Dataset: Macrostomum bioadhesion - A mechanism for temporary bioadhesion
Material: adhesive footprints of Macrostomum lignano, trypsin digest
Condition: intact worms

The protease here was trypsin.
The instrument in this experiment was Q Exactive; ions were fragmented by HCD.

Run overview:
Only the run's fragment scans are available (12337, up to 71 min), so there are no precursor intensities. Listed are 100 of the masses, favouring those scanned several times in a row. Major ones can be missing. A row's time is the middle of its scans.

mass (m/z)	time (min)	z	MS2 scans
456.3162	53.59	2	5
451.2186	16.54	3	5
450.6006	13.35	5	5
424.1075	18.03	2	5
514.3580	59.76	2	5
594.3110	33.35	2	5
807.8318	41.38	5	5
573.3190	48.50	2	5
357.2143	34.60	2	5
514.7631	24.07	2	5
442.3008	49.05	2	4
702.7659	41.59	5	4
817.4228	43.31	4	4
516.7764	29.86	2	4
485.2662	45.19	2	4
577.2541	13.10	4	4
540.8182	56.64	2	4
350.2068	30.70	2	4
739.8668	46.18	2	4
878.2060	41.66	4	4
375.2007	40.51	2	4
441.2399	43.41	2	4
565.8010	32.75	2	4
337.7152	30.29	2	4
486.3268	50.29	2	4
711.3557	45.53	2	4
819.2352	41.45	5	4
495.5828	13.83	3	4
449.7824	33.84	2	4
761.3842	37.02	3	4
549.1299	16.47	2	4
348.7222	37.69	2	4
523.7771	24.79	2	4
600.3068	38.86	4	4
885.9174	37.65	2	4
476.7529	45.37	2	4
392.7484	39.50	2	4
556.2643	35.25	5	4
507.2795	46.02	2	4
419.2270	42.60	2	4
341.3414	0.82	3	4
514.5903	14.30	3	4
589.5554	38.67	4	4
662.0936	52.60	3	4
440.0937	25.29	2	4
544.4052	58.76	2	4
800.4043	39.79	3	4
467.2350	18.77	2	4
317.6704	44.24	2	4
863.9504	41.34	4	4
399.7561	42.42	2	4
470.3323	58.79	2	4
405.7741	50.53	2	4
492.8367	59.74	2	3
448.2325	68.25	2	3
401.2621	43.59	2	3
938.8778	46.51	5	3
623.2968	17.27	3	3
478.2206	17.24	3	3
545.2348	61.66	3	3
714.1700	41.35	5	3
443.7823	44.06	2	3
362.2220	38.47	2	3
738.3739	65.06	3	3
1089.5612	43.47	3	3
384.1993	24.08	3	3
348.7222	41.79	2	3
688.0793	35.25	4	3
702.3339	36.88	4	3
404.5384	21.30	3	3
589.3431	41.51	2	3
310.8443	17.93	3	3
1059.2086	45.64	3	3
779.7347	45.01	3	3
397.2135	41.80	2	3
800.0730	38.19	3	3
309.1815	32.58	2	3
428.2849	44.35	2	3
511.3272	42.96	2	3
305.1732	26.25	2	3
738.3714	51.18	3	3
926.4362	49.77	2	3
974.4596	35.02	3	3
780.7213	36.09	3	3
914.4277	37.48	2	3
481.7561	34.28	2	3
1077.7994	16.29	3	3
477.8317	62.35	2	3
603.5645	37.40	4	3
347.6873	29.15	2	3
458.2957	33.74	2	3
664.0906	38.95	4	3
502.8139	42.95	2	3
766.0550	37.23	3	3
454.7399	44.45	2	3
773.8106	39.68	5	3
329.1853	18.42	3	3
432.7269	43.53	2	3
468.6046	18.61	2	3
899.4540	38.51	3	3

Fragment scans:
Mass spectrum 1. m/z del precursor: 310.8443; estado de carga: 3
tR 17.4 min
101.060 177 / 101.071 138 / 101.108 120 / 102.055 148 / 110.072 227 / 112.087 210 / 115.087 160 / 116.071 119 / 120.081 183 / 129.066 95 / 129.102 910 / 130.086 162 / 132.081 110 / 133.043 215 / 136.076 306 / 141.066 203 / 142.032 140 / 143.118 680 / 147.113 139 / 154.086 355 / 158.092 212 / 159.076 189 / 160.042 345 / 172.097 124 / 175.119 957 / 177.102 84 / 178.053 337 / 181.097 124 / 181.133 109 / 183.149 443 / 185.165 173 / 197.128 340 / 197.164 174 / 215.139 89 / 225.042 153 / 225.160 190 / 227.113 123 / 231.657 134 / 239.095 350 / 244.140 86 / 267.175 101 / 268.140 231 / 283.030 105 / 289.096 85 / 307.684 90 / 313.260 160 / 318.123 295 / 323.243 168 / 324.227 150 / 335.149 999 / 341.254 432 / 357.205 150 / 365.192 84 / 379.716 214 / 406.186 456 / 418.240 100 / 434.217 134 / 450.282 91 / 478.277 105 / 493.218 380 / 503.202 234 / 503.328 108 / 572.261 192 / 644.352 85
ID: KIVPSAC(+57.02)R (firm)
Assignments:
101.060 177 <?> / 101.071 138 <?> / 101.108 120 <a1> / 102.055 148 <?> / 110.072 227 <?> / 112.087 210 <Imm-R-NH3> / 115.087 160 <?> / 116.071 119 <?> / 120.081 183 <?> / 129.066 95 <?> / 129.102 910 <?> / 130.086 162 <?> / 132.081 110 <?> / 133.043 215 <Imm-C(cam)> / 136.076 306 <?> / 141.066 203 <?> / 142.032 140 <?> / 143.118 680 <?> / 147.113 139 <?> / 154.086 355 <?> / 158.092 212 <y1-NH3> / 159.076 189 <?> / 160.042 345 <?> / 172.097 124 <?> / 175.119 957 <y1> / 177.102 84 <?> / 178.053 337 <?> / 181.097 124 <?> / 181.133 109 <?> / 183.149 443 <?> / 185.165 173 <?> / 197.128 340 <?> / 197.164 174 <?> / 215.139 89 <?> / 225.042 153 <?> / 225.160 190 <b2-NH3> / 227.113 123 <?> / 231.657 134 <?> / 239.095 350 <?> / 244.140 86 <?> / 267.175 101 <?> / 268.140 231 <?> / 283.030 105 <?> / 289.096 85 <?> / 307.684 90 <?> / 313.260 160 <a3> / 318.123 295 <y2-NH3> / 323.243 168 <b3-H2O> / 324.227 150 <b3-NH3> / 335.149 999 <y2> / 341.254 432 <b3> / 357.205 150 <?> / 365.192 84 <?> / 379.716 214 <?> / 406.186 456 <y3> / 418.240 100 <?> / 434.217 134 <?> / 450.282 91 <?> / 478.277 105 <?> / 493.218 380 <y4> / 503.202 234 <?> / 503.328 108 <?> / 572.261 192 <y5-H2O> / 644.352 85 <?>

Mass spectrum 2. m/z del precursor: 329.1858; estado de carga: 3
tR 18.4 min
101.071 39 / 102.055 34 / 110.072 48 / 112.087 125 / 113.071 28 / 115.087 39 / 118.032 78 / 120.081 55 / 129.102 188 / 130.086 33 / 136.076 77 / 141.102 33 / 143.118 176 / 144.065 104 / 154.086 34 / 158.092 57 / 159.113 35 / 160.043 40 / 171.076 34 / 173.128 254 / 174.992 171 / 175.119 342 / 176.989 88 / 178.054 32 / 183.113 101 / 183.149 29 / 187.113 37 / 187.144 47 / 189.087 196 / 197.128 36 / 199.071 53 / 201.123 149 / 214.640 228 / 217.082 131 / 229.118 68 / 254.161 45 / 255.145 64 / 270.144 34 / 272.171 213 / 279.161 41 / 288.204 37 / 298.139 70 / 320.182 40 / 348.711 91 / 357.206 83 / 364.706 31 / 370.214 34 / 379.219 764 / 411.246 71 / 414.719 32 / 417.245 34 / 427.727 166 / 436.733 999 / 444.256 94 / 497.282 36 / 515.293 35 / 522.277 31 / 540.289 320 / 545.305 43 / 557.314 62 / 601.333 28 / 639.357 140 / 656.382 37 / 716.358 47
ID: IDTVERPR (firm)
Assignments:
101.071 39 <?> / 102.055 34 <Imm-E> / 110.072 48 <?> / 112.087 125 <Imm-R-NH3> / 113.071 28 <?> / 115.087 39 <?> / 118.032 78 <?> / 120.081 55 <?> / 129.102 188 <?> / 130.086 33 <?> / 136.076 77 <?> / 141.102 33 <?> / 143.118 176 <?> / 144.065 104 <?> / 154.086 34 <?> / 158.092 57 <y1-NH3> / 159.113 35 <?> / 160.043 40 <?> / 171.076 34 <?> / 173.128 254 <?> / 174.992 171 <?> / 175.119 342 <y1> / 176.989 88 <?> / 178.054 32 <?> / 183.113 101 <?> / 183.149 29 <?> / 187.113 37 <?> / 187.144 47 <?> / 189.087 196 <int(DT-CO)> / 197.128 36 <?> / 199.071 53 <int(DT-H2O)> / 201.123 149 <a2> / 214.640 228 <y3++> / 217.082 131 <int(DT)> / 229.118 68 <b2> / 254.161 45 <y2-H2O> / 255.145 64 <y2-NH3> / 270.144 34 <?> / 272.171 213 <y2> / 279.161 41 <y4++> / 288.204 37 <?> / 298.139 70 <?> / 320.182 40 <y5-NH3++> / 348.711 91 <?> / 357.206 83 <?> / 364.706 31 <?> / 370.214 34 <y6-H2O++> / 379.219 764 <y6++> / 411.246 71 <y3-NH3> / 414.719 32 <?> / 417.245 34 <?> / 427.727 166 <y7-H2O++> / 436.733 999 <y7++> / 444.256 94 <?> / 497.282 36 <?> / 515.293 35 <?> / 522.277 31 <?> / 540.289 320 <y4-NH3> / 545.305 43 <?> / 557.314 62 <y4> / 601.333 28 <?> / 639.357 140 <y5-NH3> / 656.382 37 <y5> / 716.358 47 <?>

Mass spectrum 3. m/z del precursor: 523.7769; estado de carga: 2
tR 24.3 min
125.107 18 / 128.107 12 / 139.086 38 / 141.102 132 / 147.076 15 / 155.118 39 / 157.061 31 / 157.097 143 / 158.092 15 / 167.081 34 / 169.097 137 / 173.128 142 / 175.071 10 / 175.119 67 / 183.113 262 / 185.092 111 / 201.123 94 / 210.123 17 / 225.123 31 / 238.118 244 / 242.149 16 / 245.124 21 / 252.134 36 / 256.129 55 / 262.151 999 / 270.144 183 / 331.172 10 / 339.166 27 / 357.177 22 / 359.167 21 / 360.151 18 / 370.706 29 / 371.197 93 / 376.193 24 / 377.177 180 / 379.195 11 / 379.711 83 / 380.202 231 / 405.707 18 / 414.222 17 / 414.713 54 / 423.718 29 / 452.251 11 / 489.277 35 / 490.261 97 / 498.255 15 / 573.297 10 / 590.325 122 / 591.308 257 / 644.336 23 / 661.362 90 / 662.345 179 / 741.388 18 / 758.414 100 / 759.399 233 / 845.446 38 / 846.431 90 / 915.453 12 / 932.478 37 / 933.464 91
ID: LSSPATLN(+0.98)SR (firm)
Assignments:
125.107 18 <?> / 128.107 12 <?> / 139.086 38 <?> / 141.102 132 <int(PA-CO)> / 147.076 15 <int(SS-CO)> / 155.118 39 <?> / 157.061 31 <int(SS-H2O)> / 157.097 143 <int(SP-CO)> / 158.092 15 <y1-NH3> / 167.081 34 <int(SP-H2O)> / 169.097 137 <int(PA)> / 173.128 142 <a2> / 175.071 10 <int(SS)> / 175.119 67 <y1> / 183.113 262 <b2-H2O> / 185.092 111 <int(SP)> / 201.123 94 <b2> / 210.123 17 <?> / 225.123 31 <?> / 238.118 244 <int(SPA-H2O)> / 242.149 16 <?> / 245.124 21 <y2-NH3> / 252.134 36 <?> / 256.129 55 <int(SPA)> / 262.151 999 <y2> / 270.144 183 <b3-H2O> / 331.172 10 <?> / 339.166 27 <?> / 357.177 22 <int(SPAT)> / 359.167 21 <y3-H2O> / 360.151 18 <y3-NH3> / 370.706 29 <?> / 371.197 93 <y7-H2O++> / 376.193 24 <?> / 377.177 180 <y3> / 379.195 11 <?> / 379.711 83 <?> / 380.202 231 <y7++> / 405.707 18 <?> / 414.222 17 <?> / 414.713 54 <y8-H2O++> / 423.718 29 <y8++> / 452.251 11 <?> / 489.277 35 <?> / 490.261 97 <y4> / 498.255 15 <int(PATLN(+0.98))> / 573.297 10 <y5-H2O> / 590.325 122 <?> / 591.308 257 <y5> / 644.336 23 <y6-H2O> / 661.362 90 <?> / 662.345 179 <y6> / 741.388 18 <y7-H2O> / 758.414 100 <?> / 759.399 233 <y7> / 845.446 38 <?> / 846.431 90 <y8> / 915.453 12 <y9-H2O> / 932.478 37 <?> / 933.464 91 <y9>

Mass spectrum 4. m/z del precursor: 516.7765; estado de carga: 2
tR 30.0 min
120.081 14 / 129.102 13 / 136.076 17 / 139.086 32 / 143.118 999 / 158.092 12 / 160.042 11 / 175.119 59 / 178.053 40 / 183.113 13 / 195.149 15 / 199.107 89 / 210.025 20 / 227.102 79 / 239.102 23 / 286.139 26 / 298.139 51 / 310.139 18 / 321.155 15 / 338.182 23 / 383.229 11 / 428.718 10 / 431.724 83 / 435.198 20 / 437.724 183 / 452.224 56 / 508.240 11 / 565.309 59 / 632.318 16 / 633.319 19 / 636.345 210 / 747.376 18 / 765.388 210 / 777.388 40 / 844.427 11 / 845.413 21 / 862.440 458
ID: (+57.02)-LPEALNYR (good)
Assignments:
120.081 14 <?> / 129.102 13 <?> / 136.076 17 <Imm-Y> / 139.086 32 <?> / 143.118 999 <a1> / 158.092 12 <y1-NH3> / 160.042 11 <?> / 175.119 59 <y1> / 178.053 40 <?> / 183.113 13 <?> / 195.149 15 <?> / 199.107 89 <int(PE-CO)> / 210.025 20 <?> / 227.102 79 <int(PE)> / 239.102 23 <?> / 286.139 26 <?> / 298.139 51 <int(PEA)> / 310.139 18 <?> / 321.155 15 <y2-NH3> / 338.182 23 <y2> / 383.229 11 <?> / 428.718 10 <?> / 431.724 83 <y7++> / 435.198 20 <y3-NH3> / 437.724 183 <?> / 452.224 56 <y3> / 508.240 11 <?> / 565.309 59 <y4> / 632.318 16 <?> / 633.319 19 <?> / 636.345 210 <y5> / 747.376 18 <y6-H2O> / 765.388 210 <y6> / 777.388 40 <?> / 844.427 11 <y7-H2O> / 845.413 21 <y7-NH3> / 862.440 458 <y7>

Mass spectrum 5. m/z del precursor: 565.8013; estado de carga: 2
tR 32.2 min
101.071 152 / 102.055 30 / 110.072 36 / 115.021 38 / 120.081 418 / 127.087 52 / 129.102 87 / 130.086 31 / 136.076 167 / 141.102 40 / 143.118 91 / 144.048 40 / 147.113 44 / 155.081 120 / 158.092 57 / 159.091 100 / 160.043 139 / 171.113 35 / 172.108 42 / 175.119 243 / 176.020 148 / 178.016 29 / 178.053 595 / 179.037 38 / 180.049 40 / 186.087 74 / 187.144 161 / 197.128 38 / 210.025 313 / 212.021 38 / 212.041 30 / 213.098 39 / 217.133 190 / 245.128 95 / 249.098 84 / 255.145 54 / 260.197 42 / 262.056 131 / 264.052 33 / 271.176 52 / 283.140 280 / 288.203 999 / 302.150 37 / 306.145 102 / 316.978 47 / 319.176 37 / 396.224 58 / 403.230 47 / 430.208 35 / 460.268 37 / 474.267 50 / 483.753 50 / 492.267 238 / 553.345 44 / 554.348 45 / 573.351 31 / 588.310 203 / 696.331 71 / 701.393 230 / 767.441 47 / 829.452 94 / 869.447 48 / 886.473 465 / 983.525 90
ID: FPGQLNADLR (firm)
Assignments:
101.071 152 <Imm-Q> / 102.055 30 <?> / 110.072 36 <?> / 115.021 38 <?> / 120.081 418 <Imm-F> / 127.087 52 <int(PG-CO)> / 129.102 87 <?> / 130.086 31 <?> / 136.076 167 <?> / 141.102 40 <?> / 143.118 91 <?> / 144.048 40 <?> / 147.113 44 <?> / 155.081 120 <int(PG)> / 158.092 57 <y1-NH3> / 159.091 100 <?> / 160.043 139 <?> / 171.113 35 <?> / 172.108 42 <?> / 175.119 243 <y1> / 176.020 148 <?> / 178.016 29 <?> / 178.053 595 <?> / 179.037 38 <?> / 180.049 40 <?> / 186.087 74 <int(GQ)> / 187.144 161 <?> / 197.128 38 <?> / 210.025 313 <?> / 212.021 38 <?> / 212.041 30 <?> / 213.098 39 <?> / 217.133 190 <a2> / 245.128 95 <b2> / 249.098 84 <?> / 255.145 54 <?> / 260.197 42 <?> / 262.056 131 <?> / 264.052 33 <?> / 271.176 52 <y2-NH3> / 283.140 280 <int(PGQ)> / 288.203 999 <y2> / 302.150 37 <b3> / 306.145 102 <?> / 316.978 47 <?> / 319.176 37 <?> / 396.224 58 <int(PGQL)> / 403.230 47 <y3> / 430.208 35 <b4> / 460.268 37 <?> / 474.267 50 <y4> / 483.753 50 <y9-NH3++> / 492.267 238 <y9++> / 553.345 44 <?> / 554.348 45 <?> / 573.351 31 <?> / 588.310 203 <y5> / 696.331 71 <?> / 701.393 230 <y6> / 767.441 47 <?> / 829.452 94 <y7> / 869.447 48 <y8-NH3> / 886.473 465 <y8> / 983.525 90 <y9>

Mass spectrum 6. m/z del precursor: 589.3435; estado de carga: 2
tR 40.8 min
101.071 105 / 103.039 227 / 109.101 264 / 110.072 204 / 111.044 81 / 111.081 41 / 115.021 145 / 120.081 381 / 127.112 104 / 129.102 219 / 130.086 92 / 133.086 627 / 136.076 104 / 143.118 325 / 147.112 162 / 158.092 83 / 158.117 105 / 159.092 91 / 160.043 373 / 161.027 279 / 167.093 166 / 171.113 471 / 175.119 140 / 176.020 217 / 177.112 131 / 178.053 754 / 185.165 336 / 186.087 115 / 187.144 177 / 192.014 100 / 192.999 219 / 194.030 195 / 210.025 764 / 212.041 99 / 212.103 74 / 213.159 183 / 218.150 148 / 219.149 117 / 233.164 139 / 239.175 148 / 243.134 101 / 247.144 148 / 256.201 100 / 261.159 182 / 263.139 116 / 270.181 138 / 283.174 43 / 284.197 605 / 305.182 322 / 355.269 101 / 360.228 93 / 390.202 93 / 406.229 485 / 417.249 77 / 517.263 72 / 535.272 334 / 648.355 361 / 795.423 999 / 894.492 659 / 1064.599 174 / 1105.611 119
ID: LGIVFLETSAK (firm)
Assignments:
101.071 105 <?> / 103.039 227 <?> / 109.101 264 <?> / 110.072 204 <?> / 111.044 81 <?> / 111.081 41 <?> / 115.021 145 <?> / 120.081 381 <Imm-F> / 127.112 104 <?> / 129.102 219 <y1-H2O> / 130.086 92 <y1-NH3> / 133.086 627 <?> / 136.076 104 <?> / 143.118 325 <a2> / 147.112 162 <y1> / 158.092 83 <?> / 158.117 105 <?> / 159.092 91 <?> / 160.043 373 <?> / 161.027 279 <?> / 167.093 166 <?> / 171.113 471 <b2> / 175.119 140 <?> / 176.020 217 <?> / 177.112 131 <?> / 178.053 754 <?> / 185.165 336 <int(IV-CO)> / 186.087 115 <?> / 187.144 177 <?> / 192.014 100 <?> / 192.999 219 <?> / 194.030 195 <?> / 210.025 764 <?> / 212.041 99 <?> / 212.103 74 <?> / 213.159 183 <int(IV)> / 218.150 148 <y2> / 219.149 117 <int(VF-CO)> / 233.164 139 <int(FL-CO)> / 239.175 148 <?> / 243.134 101 <int(LE)> / 247.144 148 <int(VF)> / 256.201 100 <a3> / 261.159 182 <int(FL)> / 263.139 116 <?> / 270.181 138 <int(GIV)> / 283.174 43 <?> / 284.197 605 <b3> / 305.182 322 <y3> / 355.269 101 <?> / 360.228 93 <int(IVF)> / 390.202 93 <int(FLE)> / 406.229 485 <y4> / 417.249 77 <int(GIVF)> / 517.263 72 <y5-H2O> / 535.272 334 <y5> / 648.355 361 <y6> / 795.423 999 <y7> / 894.492 659 <y8> / 1064.599 174 <y10> / 1105.611 119 <?>

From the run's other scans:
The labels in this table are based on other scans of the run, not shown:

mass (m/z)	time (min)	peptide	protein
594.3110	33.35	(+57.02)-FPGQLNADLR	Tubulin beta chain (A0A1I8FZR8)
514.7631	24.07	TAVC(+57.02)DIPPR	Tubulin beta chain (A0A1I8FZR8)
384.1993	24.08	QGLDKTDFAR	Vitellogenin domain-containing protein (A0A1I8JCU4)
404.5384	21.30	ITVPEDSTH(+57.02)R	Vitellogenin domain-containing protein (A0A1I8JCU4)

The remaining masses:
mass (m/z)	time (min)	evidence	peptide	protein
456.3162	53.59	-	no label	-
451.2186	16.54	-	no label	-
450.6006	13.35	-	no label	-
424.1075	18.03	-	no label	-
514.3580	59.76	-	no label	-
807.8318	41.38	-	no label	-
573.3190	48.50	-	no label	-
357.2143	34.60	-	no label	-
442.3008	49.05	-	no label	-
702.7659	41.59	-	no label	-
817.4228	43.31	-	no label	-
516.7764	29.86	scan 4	(+57.02)-LPEALNYR	Vitellogenin domain-containing protein (A0A1I8JCU4)
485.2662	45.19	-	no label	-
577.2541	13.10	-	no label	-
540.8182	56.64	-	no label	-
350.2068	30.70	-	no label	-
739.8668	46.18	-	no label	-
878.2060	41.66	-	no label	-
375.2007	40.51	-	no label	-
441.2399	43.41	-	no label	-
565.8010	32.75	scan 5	FPGQLNADLR	Tubulin beta chain (A0A1I8FZR8)
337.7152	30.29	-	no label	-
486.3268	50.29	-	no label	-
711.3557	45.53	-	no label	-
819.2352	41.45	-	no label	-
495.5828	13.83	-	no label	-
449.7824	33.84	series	probably a PEG-type polymer or detergent, in a series 44.026 Da apart in neutral mass	-
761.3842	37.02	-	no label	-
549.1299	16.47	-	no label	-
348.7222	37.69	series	probably a PEG-type polymer or detergent, in a series 44.026 Da apart in neutral mass	-
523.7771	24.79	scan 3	LSSPATLN(+0.98)SR	Trypsin (P00761) of Sus scrofa, a contaminant
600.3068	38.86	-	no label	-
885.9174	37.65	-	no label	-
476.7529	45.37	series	probably a PEG-type polymer or detergent, in a series 44.026 Da apart in neutral mass	-
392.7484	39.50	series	probably a PEG-type polymer or detergent, in a series 44.026 Da apart in neutral mass	-
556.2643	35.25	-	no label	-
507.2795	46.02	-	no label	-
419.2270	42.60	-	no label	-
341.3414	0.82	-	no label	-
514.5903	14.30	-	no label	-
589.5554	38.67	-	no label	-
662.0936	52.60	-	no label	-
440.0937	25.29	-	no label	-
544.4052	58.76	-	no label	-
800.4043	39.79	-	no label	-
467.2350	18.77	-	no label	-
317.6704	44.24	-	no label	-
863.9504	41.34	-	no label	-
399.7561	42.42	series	probably a PEG-type polymer or detergent, in a series 44.026 Da apart in neutral mass	-
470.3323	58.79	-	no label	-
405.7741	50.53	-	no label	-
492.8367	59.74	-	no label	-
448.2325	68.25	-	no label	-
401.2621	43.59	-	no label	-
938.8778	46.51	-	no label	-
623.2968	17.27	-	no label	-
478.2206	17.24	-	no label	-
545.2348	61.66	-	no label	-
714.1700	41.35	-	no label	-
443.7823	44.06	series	probably a PEG-type polymer or detergent, in a series 44.026 Da apart in neutral mass	-
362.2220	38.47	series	probably a PEG-type polymer or detergent, in a series 44.026 Da apart in neutral mass	-
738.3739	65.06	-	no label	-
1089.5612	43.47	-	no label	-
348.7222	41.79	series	probably a PEG-type polymer or detergent, in a series 44.026 Da apart in neutral mass	-
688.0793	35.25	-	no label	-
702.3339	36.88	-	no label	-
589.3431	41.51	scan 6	LGIVFLETSAK	Ras-related protein Rab-1A (A0A267G7T7)
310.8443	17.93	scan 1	KIVPSAC(+57.02)R	Large ribosomal subunit protein uL2 (A0A1I8GTW6)
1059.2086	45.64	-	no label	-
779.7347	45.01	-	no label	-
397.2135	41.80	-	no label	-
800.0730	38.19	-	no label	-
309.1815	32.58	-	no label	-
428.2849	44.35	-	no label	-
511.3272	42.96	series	probably a PEG-type polymer or detergent, in a series 44.026 Da apart in neutral mass	-
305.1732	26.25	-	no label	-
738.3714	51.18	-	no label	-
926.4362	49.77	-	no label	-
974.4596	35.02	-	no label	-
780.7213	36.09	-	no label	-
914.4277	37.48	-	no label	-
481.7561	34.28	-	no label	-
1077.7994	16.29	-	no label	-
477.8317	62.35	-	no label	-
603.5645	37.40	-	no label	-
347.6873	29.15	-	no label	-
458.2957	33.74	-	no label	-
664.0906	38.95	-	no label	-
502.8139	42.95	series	probably a PEG-type polymer or detergent, in a series 44.026 Da apart in neutral mass	-
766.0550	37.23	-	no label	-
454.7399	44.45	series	probably a PEG-type polymer or detergent, in a series 44.026 Da apart in neutral mass	-
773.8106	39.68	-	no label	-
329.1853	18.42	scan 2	IDTVERPR	GON domain-containing protein (A0A1I8G1P9)
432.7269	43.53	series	probably a PEG-type polymer or detergent, in a series 44.026 Da apart in neutral mass	-
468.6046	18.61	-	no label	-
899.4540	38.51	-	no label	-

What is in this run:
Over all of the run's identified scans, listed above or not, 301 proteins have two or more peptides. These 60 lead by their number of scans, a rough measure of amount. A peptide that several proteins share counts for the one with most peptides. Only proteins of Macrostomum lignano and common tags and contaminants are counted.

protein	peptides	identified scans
Trypsin (P00761, Sus scrofa), a common contaminant	14	284
Vitellogenin domain-containing protein (A0A1I8JCU4)	89	237
VWFD domain-containing protein (A0A1I8GGF5)	115	193
VWFD domain-containing protein (BOX15_Mlig008746g5, A0A267G4B8)	83	156
VWFA domain-containing protein (A0A1I8G8D6)	80	102
GON domain-containing protein (A0A1I8G1P9)	70	91
WSC domain-containing protein (BOX15_Mlig032065g1, A0A267G580)	44	74
SCO-spondin (BOX15_Mlig000138g1, A0A267FNX5)	44	57
VWFA domain-containing protein (BOX15_Mlig022224g1, A0A267GJ37)	40	56
Tubulin beta chain (A0A1I8FZR8)	25	53
Tubulin alpha chain (BOX15_Mlig020414g1, A0A267EEU7)	23	49
Ig-like domain-containing protein (A0A1I8I158)	25	46
VWFA domain-containing protein (A0A1I8JFZ9)	34	42
Uncharacterized protein (BOX15_Mlig025420g2, A0A267GDJ0)	31	33
Keratin, type II cytoskeletal 1 (KRT1, P04264, Homo sapiens), a common contaminant	21	32
VWFD domain-containing protein (BOX15_Mlig026472g1, A0A267H9D8)	24	29
SHSP domain-containing protein (BOX15_Mlig011207g2, A0A267EKQ7)	15	28
VWFA domain-containing protein (A0A1I8H6R5)	16	23
VWFA domain-containing protein (BOX15_Mlig028212g1, A0A267GD50)	14	23
Heat shock protein 90 (hsp90, A0A0M4HFL9)	17	22
Protein disulfide-isomerase (A0A1I8HRX2)	16	22
VWFA domain-containing protein (BOX15_Mlig011403g2, A0A267FF17)	18	20
Keratin, type I cytoskeletal 10 (KRT10, P13645, Homo sapiens), a common contaminant	15	20
Elongation factor 1-alpha (A0A1I8GGZ6)	8	20
Tr-type G domain-containing protein (A0A1I8GCB3)	15	19
Actin (BOX15_Mlig032221g1, A0A267GD08)	13	19
ADP/ATP translocase (BOX15_Mlig015634g1, A0A267FYQ0)	11	19
Adenosylhomocysteinase (BOX15_Mlig007282g1, A0A267DL78)	13	18
VWFD domain-containing protein (A0A1I8IM20)	13	17
Calpain catalytic domain-containing protein (A0A1I8IB90)	12	15
ATP synthase subunit alpha (A0A1I8I806)	12	15
Malate dehydrogenase (A0A1I8HS03)	10	15
Heat shock cognate 71 kDa protein (A0A1I8I9V9)	13	14
Uncharacterized protein (BOX15_Mlig017599g1, A0A267EEH9)	6	14
SUEL-type lectin domain-containing protein (A0A1I8JL43)	11	13
Heat shock protein 60 (A0A1I8JF38)	9	13
Uncharacterized protein (BOX15_Mlig030311g1, A0A267EQS8)	8	13
Malate dehydrogenase (A0A1I8HCV7)	9	12
ATP synthase subunit beta (A0A1I8ILV0)	8	12
Uncharacterized protein (BOX15_Mlig007627g1, A0A267ENW8)	8	12
Uncharacterized protein (BOX15_Mlig029205g1, A0A267EB74)	5	12
Adhesion protein 1 (A0A411ACX2)	9	11
14_3_3 domain-containing protein (A0A1I8IT57)	9	11
Adhesion protein 2 (A0A411ACY6)	8	11
MACPF domain-containing protein (BOX15_Mlig022132g2, A0A267E1U5)	10	10
Arginine kinase (A0A1I8I065)	9	10
BiP (A0A1I8H5I1)	9	10
Perilipin (A0A1I8IAZ3)	9	10
40S ribosomal protein S8 (BOX15_Mlig003328g1, A0A267G1U1)	8	10
CUB domain-containing protein (A0A1I8GBD5)	6	10
WSC domain-containing protein (BOX15_Mlig011934g1, A0A267DYE1)	5	10
Histone H2A (BOX15_Mlig008866g1, A0A267DYZ3)	5	10
Cubilin (A0A1I8IDT4)	9	9
Uncharacterized protein (BOX15_Mlig008834g2, A0A267DLM2)	9	9
isocitrate dehydrogenase (NADP(+)) (A0A1I8IEN0)	8	9
Fructose-bisphosphate aldolase (A0A1I8GQU2)	7	9
Calmodulin (A0A1I8HMP7)	7	9
FABP domain-containing protein (A0A1I8IW94)	6	9
Histone H4 (A0A1I8JLE2)	4	9
Keratin, type I cytoskeletal 9 (KRT9, P35527, Homo sapiens), a common contaminant	8	8